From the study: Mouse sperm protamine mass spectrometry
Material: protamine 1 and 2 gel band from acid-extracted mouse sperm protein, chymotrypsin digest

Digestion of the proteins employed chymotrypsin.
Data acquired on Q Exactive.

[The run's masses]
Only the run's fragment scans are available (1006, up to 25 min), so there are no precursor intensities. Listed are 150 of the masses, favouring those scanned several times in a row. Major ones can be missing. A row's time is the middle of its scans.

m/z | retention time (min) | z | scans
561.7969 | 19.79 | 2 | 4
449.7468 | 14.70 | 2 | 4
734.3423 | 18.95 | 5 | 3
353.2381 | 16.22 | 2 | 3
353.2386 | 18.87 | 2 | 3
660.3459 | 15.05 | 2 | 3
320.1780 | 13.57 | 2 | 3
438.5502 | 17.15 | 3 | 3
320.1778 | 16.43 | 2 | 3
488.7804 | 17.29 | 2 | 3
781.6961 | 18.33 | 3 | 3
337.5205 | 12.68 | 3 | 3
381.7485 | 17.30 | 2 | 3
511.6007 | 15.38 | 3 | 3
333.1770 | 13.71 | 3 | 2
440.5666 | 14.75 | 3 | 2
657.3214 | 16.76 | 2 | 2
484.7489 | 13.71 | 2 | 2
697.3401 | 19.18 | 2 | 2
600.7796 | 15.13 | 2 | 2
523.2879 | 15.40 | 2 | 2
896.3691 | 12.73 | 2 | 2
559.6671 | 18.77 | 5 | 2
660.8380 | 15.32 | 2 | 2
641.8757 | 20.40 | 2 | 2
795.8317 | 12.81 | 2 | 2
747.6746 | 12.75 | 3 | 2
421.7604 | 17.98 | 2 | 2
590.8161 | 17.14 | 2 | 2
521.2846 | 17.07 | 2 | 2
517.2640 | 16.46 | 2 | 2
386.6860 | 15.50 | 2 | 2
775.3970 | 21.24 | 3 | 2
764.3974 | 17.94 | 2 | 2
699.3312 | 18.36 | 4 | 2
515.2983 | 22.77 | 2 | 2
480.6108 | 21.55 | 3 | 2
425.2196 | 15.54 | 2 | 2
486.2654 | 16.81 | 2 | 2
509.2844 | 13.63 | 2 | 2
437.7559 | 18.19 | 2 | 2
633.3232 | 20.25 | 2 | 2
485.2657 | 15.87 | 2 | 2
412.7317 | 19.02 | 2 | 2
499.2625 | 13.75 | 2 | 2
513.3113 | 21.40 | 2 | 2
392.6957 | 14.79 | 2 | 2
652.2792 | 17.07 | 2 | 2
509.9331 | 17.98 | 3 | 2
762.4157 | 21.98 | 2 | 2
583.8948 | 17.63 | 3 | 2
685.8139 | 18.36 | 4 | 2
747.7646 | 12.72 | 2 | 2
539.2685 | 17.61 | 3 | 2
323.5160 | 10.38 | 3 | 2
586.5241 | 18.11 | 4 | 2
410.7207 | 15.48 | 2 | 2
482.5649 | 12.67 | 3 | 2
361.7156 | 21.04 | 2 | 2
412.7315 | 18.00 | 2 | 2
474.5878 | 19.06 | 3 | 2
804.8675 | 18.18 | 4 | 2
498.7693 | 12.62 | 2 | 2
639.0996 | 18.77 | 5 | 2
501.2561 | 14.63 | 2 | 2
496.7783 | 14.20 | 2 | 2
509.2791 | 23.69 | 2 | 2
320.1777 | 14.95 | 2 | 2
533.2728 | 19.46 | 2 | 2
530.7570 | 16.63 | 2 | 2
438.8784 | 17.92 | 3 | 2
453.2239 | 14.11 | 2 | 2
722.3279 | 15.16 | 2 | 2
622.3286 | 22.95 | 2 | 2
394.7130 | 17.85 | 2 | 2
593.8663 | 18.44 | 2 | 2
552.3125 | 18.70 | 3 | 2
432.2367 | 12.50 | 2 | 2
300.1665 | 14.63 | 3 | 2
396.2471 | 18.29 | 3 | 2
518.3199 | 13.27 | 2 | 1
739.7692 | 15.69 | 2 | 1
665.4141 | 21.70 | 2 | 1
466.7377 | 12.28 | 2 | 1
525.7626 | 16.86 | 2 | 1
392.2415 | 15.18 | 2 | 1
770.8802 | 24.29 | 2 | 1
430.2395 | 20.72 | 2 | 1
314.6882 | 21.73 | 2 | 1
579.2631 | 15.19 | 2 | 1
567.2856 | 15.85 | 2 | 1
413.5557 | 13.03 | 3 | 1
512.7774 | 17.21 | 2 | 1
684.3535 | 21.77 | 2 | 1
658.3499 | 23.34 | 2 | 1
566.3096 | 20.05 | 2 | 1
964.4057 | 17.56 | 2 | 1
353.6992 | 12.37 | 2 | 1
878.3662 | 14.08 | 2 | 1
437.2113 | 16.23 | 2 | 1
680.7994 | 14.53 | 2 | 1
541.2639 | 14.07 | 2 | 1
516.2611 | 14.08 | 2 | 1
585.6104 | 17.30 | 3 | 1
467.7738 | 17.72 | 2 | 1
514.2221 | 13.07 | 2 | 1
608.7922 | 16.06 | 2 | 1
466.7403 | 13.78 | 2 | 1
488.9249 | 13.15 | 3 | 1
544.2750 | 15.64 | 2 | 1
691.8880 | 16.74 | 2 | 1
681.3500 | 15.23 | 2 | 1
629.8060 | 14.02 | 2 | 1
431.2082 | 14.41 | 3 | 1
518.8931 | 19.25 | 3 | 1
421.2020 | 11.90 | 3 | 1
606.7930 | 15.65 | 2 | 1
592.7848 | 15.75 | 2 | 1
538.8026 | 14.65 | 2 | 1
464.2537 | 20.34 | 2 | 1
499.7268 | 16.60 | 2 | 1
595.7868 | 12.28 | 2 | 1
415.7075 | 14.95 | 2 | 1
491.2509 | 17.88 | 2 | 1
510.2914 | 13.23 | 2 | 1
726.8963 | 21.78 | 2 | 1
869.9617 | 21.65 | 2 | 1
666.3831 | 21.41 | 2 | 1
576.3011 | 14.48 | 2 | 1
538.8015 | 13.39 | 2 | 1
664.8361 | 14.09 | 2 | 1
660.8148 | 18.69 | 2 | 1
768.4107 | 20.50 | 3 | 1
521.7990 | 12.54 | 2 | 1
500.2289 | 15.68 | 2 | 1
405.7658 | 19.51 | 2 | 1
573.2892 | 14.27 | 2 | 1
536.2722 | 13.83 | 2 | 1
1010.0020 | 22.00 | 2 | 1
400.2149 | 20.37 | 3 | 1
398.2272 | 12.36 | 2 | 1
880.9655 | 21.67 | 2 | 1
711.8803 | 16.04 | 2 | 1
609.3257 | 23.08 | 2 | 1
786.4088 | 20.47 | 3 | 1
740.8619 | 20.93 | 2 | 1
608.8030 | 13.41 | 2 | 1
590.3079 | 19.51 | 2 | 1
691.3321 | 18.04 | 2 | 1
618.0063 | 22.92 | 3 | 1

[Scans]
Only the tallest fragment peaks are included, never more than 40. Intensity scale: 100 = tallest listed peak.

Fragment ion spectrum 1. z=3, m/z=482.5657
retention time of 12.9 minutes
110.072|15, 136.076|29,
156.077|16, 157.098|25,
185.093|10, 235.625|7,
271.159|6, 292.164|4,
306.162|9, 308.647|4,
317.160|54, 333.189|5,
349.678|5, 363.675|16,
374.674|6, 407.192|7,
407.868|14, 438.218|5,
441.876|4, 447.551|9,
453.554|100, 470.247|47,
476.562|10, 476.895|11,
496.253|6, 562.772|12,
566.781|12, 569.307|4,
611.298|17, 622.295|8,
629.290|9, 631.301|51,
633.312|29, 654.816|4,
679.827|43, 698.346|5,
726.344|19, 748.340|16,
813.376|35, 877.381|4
Best candidate: SPERVEDYGRTH, probability 99%
From: Protamine-2 (Prm2, P07978)
Peak assignments:
453.554 → y11+++
317.160 → y5++
631.301 → y10++
470.247 → y4
679.827 → y11++
813.376 → b7
633.312 → y5
136.076 → Y immonium
157.098 → a2
726.344 → internal-PERVED
748.340 → y6
156.077 → y1
110.072 → H immonium
566.781 → y9++
476.895 → prec-NH3+++
185.093 → b2
476.562 → prec-H2O+++
622.295 → y10-H2O++
235.625 → b4++
407.192 → b7++
374.674 → y6++
349.678 → b6++
698.346 → b6
569.307 → b5
877.381 → y7
308.647 → y5-NH3++

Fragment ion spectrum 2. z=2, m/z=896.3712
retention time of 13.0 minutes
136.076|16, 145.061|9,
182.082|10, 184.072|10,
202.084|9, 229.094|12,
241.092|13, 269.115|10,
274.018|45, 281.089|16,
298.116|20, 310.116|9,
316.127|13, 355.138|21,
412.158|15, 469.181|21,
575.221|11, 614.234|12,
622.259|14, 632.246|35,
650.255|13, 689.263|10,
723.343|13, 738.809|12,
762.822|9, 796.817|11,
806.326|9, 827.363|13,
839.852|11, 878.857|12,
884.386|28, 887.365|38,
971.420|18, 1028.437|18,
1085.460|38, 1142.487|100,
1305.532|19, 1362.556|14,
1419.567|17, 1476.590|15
Best candidate: GGGGSGGGYGGGSGSRGGSGGSY, probability 99%
From: Keratin, type I cytoskeletal 9 (KRT9, P35527, Homo sapiens) (or a close relative), a common contaminant
Peak assignments:
1142.487 → y14
887.365 → prec-H2O++
1085.460 → y13
632.246 → b9-H2O
884.386 → y10
355.138 → b6-H2O
469.181 → b8-H2O
298.116 → b5-H2O
1305.532 → y15
1028.437 → y12
971.420 → y11
1419.567 → y17
136.076 → Y immonium
1476.590 → y18
412.158 → b7-H2O
622.259 → a9
1362.556 → y16
650.255 → b9
316.127 → b5
827.363 → y9
229.094 → b4
738.809 → y18++
796.817 → b22-H2O++
689.263 → b10-H2O
269.115 → y2
184.072 → internal-GGS-H2O
182.082 → y1
202.084 → internal-GGS
145.061 → internal-GS

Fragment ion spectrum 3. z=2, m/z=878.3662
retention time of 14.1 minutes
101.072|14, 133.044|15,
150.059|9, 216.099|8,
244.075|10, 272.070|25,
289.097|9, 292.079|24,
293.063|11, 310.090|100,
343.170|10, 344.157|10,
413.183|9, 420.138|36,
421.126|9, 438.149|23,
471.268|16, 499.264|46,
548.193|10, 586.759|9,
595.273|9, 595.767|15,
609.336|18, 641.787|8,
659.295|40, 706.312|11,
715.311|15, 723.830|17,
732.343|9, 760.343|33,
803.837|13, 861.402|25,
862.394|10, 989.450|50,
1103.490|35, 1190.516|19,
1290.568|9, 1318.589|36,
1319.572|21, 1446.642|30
Best candidate: RGEGVC[+57.0215]TTQNSQQC[+57.0215]M, probability 99%
From: Acrosomal protein SP-10 (Acrv1, P50289)
Peak assignments:
310.090 → y2
989.450 → b9
499.264 → b5
659.295 → b6
420.138 → y3-H2O
1318.589 → b12
1103.490 → b10
760.343 → b7
1446.642 → b13
861.402 → b8
292.079 → y2-H2O
438.149 → y3
1190.516 → b11
723.830 → b13++
471.268 → a5
595.767 → b11++
133.044 → C(cam) immonium
715.311 → b13-NH3++
101.072 → Q immonium
803.837 → b14++
548.193 → y4-H2O
344.157 → internal-TQN
343.170 → b3
150.059 → y1
421.126 → y3-NH3
289.097 → internal-QC[+57.0215]
732.343 → a7
586.759 → b11-H2O++
216.099 → internal-SQ

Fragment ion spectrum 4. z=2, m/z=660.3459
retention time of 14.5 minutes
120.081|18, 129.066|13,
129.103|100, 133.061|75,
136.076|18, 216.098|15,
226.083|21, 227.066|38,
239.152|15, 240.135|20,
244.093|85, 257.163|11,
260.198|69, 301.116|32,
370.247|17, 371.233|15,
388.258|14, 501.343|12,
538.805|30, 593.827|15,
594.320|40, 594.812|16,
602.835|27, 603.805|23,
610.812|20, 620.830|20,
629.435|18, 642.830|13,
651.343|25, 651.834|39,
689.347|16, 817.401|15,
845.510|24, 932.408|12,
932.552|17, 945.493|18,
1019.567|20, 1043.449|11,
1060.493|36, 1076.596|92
Best candidate: DQGSSSEKIQKL, probability 99%
From: Chymotrypsinogen A (P00766, Bos taurus), a common contaminant
Peak assignments:
1076.596 → y10
244.093 → b2
260.198 → y2
594.320 → y11-NH3++
651.834 → prec-NH3++
227.066 → b2-NH3
1060.493 → b10
301.116 → b3
538.805 → y10++
602.835 → y11++
651.343 → prec-H2O++
845.510 → y7
226.083 → b2-H2O
1019.567 → y9
629.435 → y5
932.552 → y8
370.247 → y3-H2O
593.827 → y11-H2O++
371.233 → y3-NH3
216.098 → a2
388.258 → y3
501.343 → y4
257.163 → internal-QK

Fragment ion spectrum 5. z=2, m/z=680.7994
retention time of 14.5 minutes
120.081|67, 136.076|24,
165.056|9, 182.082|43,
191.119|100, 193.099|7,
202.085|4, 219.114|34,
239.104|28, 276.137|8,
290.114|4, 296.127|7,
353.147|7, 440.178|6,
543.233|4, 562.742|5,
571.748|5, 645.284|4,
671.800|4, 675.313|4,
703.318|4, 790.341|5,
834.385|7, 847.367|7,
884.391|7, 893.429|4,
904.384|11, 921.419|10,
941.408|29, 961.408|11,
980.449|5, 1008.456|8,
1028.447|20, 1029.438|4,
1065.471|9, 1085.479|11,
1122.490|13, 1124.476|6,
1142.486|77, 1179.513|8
Best candidate: AFGGSGGRGSSSGGGY, probability 99%
From: Keratin, type II cytoskeletal 2 epidermal (KRT2, P35908, Homo sapiens) (or a close relative), a common contaminant
Peak assignments:
191.119 → a2
1142.486 → y14
120.081 → F immonium
182.082 → y1
219.114 → b2
941.408 → y11
239.104 → y2
136.076 → Y immonium
1028.447 → y12
1122.490 → b14
1085.479 → y13
904.384 → b11-NH3
921.419 → b11
1065.471 → b13
1179.513 → b15
276.137 → b3
1008.456 → b12
834.385 → b10
296.127 → y3
353.147 → y4
884.391 → y10
1124.476 → y14-H2O
440.178 → y5
571.748 → y14++
562.742 → y14-H2O++
645.284 → y15++
671.800 → prec-H2O++
202.085 → internal-GGS
543.233 → y13++
893.429 → a11

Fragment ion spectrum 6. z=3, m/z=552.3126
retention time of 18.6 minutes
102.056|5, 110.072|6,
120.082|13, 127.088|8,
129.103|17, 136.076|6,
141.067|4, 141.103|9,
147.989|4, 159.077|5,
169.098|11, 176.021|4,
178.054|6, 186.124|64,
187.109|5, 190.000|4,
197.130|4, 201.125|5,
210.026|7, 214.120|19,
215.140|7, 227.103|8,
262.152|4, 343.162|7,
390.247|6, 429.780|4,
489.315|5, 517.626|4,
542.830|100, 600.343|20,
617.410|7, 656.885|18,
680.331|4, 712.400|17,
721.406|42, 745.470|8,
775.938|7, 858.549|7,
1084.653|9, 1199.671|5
Best candidate: NVEIDPEIQKVKSR, probability 99%
From: Keratin, type II cytoskeletal 1 (KRT1, P04264, Homo sapiens) (or a close relative), a common contaminant
Peak assignments:
542.830 → y9++
186.124 → a2
721.406 → y12++
600.343 → y10++
214.120 → b2
656.885 → y11++
712.400 → y12-H2O++
1084.653 → y9
227.103 → internal-PE
745.470 → y6
617.410 → y5
343.162 → b3
858.549 → y7
390.247 → y3
489.315 → y4
102.056 → E immonium
1199.671 → y10
429.780 → y7++
262.152 → y2

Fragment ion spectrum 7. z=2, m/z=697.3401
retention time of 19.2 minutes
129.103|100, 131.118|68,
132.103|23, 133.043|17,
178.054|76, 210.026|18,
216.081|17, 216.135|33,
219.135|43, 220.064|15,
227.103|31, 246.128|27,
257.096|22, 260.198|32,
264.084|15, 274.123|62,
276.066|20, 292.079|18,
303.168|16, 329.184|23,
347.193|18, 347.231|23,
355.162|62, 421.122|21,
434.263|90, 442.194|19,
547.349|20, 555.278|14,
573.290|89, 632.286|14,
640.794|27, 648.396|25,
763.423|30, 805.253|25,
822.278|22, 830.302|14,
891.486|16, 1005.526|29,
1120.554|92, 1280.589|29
Best candidate: IC[+57.0215]DNQDTISSKL, probability 99%
From: Albumin (ALB, P02769, Bos taurus), a common contaminant
Peak assignments:
1120.554 → y10
434.263 → y4
274.123 → b2
216.135 → internal-SK
260.198 → y2
763.423 → y7
1005.526 → y9
1280.589 → y11
246.128 → a2
640.794 → y11++
648.396 → y6
347.231 → y3
132.103 → y1
547.349 → y5
276.066 → internal-C[+57.0215]D
133.043 → C(cam) immonium
891.486 → y8
303.168 → internal-SSK
830.302 → b7-NH3
632.286 → y11-NH3++

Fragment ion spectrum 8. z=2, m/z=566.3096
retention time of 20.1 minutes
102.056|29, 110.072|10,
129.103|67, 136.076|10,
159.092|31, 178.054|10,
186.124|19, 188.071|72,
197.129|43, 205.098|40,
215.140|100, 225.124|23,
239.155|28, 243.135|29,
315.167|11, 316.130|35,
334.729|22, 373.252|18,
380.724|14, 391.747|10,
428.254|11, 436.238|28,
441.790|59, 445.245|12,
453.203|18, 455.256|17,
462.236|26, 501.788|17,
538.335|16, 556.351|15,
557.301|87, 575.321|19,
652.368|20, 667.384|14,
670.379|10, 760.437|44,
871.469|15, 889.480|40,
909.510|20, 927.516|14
Best candidate: ELEGKIKEW, probability 99%
From: Keratin, type I cytoskeletal 10 (KRT10, P13645, Homo sapiens) (or a close relative), a common contaminant
Peak assignments:
215.140 → a2
557.301 → b5
760.437 → y6
205.098 → y1
889.480 → y7
316.130 → y2-H2O
159.092 → W immonium
243.135 → b2
102.056 → a1
436.238 → y7-H2O++
462.236 → y3
225.124 → b2-H2O
652.368 → b6-H2O
909.510 → b8-H2O
575.321 → y4
186.124 → internal-GK
455.256 → b8-H2O++
501.788 → y8++
871.469 → y7-H2O
927.516 → b8
380.724 → y6++
445.245 → y7++
315.167 → internal-EGK
428.254 → internal-LEGK
670.379 → b6

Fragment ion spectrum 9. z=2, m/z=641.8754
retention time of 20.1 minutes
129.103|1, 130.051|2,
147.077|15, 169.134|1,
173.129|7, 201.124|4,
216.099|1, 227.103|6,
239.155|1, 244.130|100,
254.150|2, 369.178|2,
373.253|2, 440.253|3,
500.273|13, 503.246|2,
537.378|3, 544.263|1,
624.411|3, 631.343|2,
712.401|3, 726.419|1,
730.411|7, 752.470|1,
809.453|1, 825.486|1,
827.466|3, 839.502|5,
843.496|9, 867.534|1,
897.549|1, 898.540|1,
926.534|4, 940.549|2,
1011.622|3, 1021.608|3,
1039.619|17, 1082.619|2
Best candidate: SLSQSKVLPVPQ, probability 99%
From: Beta-casein (CSN2, P02666, Bos taurus), a common contaminant
Peak assignments:
244.130 → y2
1039.619 → b10
147.077 → y1
843.496 → b8
173.129 → a2
730.411 → b7
227.103 → y2-NH3
201.124 → b2
1011.622 → a10
712.401 → b7-H2O
440.253 → y4
1021.608 → b10-H2O
130.051 → y1-NH3
940.549 → b9
631.343 → b6
503.246 → b5
1082.619 → y10
825.486 → b8-H2O
867.534 → y8
216.099 → internal-SQ

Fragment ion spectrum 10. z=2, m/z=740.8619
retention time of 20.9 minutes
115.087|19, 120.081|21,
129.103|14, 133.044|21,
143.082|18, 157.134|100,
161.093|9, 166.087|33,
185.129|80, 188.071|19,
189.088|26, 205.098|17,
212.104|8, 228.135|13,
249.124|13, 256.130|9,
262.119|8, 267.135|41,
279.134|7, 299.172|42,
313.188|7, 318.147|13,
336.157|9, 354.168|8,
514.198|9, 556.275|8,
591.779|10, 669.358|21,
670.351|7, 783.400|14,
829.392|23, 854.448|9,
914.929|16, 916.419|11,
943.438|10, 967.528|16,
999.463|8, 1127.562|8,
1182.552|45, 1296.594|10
Best candidate: AINPSKENLC[+57.0215]STF, probability 99%
From: Alpha-S2-casein (CSN1S2, P02663, Bos taurus), a common contaminant
Peak assignments:
157.134 → a2
185.129 → b2
1182.552 → y10
299.172 → b3
267.135 → y2
166.087 → y1
189.088 → internal-ST
669.358 → internal-PSKENL
133.044 → C(cam) immonium
120.081 → F immonium
967.528 → b9
249.124 → y2-H2O
228.135 → internal-IN
591.779 → y10++
1296.594 → y11
514.198 → y4
161.093 → internal-ST-CO
336.157 → y3-H2O
854.448 → b8
1127.562 → b10
556.275 → internal-PSKEN
212.104 → internal-NP
354.168 → y3
313.188 → internal-PSK

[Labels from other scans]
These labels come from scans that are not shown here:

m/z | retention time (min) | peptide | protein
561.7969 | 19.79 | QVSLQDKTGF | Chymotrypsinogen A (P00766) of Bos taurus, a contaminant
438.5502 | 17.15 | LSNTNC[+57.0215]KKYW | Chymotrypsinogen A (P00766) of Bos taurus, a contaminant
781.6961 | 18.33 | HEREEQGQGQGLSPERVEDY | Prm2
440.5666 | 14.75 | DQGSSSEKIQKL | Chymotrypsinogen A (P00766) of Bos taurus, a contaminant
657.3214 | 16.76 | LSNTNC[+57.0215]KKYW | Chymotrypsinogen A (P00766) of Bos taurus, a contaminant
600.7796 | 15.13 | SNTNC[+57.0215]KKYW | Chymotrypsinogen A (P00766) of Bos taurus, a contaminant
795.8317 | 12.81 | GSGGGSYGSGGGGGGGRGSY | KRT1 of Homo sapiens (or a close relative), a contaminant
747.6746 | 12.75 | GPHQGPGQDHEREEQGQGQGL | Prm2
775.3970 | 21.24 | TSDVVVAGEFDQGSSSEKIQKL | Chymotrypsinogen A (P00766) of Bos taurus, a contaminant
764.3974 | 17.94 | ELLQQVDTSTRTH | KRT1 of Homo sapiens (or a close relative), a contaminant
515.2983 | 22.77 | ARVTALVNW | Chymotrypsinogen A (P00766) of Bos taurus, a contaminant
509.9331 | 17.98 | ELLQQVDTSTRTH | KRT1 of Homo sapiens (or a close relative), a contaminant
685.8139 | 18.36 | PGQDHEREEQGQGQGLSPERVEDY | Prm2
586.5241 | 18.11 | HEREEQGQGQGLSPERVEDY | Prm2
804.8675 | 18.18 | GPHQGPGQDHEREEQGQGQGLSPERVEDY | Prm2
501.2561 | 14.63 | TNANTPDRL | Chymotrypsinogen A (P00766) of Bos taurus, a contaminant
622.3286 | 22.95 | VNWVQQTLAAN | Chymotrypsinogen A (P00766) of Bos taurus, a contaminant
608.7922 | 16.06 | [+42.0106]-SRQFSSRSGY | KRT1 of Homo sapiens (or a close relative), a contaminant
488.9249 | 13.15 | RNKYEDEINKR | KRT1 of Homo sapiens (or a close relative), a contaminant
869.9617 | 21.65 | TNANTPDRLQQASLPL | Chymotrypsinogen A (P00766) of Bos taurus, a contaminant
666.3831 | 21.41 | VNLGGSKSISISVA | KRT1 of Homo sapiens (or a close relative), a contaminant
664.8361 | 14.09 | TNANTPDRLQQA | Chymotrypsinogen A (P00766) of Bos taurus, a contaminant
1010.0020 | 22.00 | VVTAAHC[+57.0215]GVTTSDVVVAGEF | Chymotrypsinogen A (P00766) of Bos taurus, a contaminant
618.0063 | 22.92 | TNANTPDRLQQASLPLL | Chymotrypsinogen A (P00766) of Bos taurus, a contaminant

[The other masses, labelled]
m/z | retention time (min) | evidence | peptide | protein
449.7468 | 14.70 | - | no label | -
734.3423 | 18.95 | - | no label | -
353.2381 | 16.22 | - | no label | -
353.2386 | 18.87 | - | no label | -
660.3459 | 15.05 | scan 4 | DQGSSSEKIQKL | Chymotrypsinogen A (P00766) of Bos taurus, a contaminant
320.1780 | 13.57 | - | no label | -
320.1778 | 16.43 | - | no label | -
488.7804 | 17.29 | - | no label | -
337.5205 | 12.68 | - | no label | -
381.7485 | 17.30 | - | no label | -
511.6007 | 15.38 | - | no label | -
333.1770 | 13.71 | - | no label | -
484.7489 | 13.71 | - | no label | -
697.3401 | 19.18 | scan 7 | IC[+57.0215]DNQDTISSKL | ALB of Bos taurus, a contaminant
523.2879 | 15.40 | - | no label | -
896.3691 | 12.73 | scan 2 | GGGGSGGGYGGGSGSRGGSGGSY | KRT9 of Homo sapiens (or a close relative), a contaminant
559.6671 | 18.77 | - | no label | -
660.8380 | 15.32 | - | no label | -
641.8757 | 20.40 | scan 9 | SLSQSKVLPVPQ | CSN2 of Bos taurus, a contaminant
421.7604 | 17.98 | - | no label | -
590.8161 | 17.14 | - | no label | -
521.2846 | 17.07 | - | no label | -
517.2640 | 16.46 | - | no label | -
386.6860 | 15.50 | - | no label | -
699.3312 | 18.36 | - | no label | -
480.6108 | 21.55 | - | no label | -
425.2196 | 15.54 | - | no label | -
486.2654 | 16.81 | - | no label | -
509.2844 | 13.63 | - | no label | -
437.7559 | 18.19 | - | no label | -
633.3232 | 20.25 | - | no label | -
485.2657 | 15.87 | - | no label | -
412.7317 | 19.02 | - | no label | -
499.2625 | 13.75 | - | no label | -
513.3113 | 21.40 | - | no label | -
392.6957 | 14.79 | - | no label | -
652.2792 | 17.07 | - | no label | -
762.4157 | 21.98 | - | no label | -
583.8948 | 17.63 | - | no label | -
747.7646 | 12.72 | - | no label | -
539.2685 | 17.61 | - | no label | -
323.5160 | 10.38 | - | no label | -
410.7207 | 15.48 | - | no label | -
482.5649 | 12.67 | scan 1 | SPERVEDYGRTH | Prm2
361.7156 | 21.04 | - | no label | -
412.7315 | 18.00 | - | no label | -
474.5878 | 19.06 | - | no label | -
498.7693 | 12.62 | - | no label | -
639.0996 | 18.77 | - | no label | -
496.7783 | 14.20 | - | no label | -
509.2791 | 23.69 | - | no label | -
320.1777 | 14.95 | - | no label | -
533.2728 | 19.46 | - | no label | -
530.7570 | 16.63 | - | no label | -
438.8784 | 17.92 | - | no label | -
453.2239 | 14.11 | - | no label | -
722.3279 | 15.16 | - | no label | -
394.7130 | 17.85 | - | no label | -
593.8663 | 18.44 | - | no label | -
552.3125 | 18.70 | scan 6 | NVEIDPEIQKVKSR | KRT1 of Homo sapiens (or a close relative), a contaminant
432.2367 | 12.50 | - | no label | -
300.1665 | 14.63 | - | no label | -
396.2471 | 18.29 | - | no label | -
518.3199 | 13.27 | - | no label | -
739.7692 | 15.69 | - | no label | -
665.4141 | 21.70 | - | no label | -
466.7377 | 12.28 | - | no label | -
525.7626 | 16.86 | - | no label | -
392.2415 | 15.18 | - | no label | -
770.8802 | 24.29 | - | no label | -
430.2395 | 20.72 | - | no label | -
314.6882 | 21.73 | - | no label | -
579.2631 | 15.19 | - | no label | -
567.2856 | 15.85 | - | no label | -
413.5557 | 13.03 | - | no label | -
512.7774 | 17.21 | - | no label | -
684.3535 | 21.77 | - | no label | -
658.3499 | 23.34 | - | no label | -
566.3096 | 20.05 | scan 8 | ELEGKIKEW | KRT10 of Homo sapiens (or a close relative), a contaminant
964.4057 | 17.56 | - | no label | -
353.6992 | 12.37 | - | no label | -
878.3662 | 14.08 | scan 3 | RGEGVC[+57.0215]TTQNSQQC[+57.0215]M | Acrv1
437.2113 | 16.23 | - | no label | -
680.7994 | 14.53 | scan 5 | AFGGSGGRGSSSGGGY | KRT2 of Homo sapiens (or a close relative), a contaminant
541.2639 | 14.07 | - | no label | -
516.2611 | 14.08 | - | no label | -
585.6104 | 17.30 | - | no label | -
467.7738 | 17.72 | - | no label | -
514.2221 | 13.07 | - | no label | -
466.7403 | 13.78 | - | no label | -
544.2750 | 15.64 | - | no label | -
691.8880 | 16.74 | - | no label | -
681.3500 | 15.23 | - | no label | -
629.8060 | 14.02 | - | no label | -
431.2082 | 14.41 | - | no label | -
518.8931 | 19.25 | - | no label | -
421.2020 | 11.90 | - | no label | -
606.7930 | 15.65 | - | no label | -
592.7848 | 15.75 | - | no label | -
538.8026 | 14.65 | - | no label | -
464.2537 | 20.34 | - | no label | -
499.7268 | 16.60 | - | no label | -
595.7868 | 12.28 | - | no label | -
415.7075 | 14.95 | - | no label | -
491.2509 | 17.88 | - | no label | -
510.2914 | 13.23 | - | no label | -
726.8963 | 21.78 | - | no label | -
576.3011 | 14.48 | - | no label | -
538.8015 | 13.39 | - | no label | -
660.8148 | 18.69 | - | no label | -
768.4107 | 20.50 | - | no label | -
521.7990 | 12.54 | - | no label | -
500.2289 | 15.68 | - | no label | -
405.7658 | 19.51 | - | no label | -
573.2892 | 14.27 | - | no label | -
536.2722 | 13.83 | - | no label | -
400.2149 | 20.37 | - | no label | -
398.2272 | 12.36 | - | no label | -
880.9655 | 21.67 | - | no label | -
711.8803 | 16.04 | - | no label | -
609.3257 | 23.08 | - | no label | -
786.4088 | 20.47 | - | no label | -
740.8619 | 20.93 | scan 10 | AINPSKENLC[+57.0215]STF | CSN1S2 of Bos taurus, a contaminant
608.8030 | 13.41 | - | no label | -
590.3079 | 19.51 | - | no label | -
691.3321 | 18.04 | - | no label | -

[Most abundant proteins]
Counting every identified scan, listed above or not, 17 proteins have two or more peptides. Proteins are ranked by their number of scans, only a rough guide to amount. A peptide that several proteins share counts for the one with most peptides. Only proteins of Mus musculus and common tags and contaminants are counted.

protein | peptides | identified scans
Chymotrypsinogen A (P00766, Bos taurus), a common contaminant | 35 | 54
Keratin, type II cytoskeletal 1 (KRT1, P04264, Homo sapiens), a common contaminant | 27 | 32
Protamine-2 (Prm2, P07978) | 7 | 20
Alpha-S2-casein (CSN1S2, P02663, Bos taurus), a common contaminant | 14 | 16
Keratin, type I cytoskeletal 10 (KRT10, P13645, Homo sapiens), a common contaminant | 14 | 16
Albumin (ALB, P02769, Bos taurus), a common contaminant | 13 | 16
Keratin, type I cytoskeletal 9 (KRT9, P35527, Homo sapiens), a common contaminant | 11 | 12
Acrosomal protein SP-10 (Acrv1, P50289) | 6 | 10
Kappa-casein (CSN3, P02668, Bos taurus), a common contaminant | 9 | 9
Transcription factor A, mitochondrial (Tfam, P40630) | 6 | 7
Beta-casein (CSN2, P02666, Bos taurus), a common contaminant | 6 | 7
Keratin, type II cytoskeletal 2 epidermal (KRT2, P35908, Homo sapiens), a common contaminant | 4 | 4
Protein SPMIP9 (Spmip9, Q9DAG4) | 3 | 3
Protein MENT (Ment, Q569E4) | 3 | 3
Alpha-S1-casein (CSN1S1, P02662, Bos taurus), a common contaminant | 3 | 3
Cilia- and flagella-associated protein 90 (Cfap90, Q9DAR0) | 2 | 2
Beta-lactoglobulin (LGB, P02754, Bos taurus), a common contaminant | 2 | 2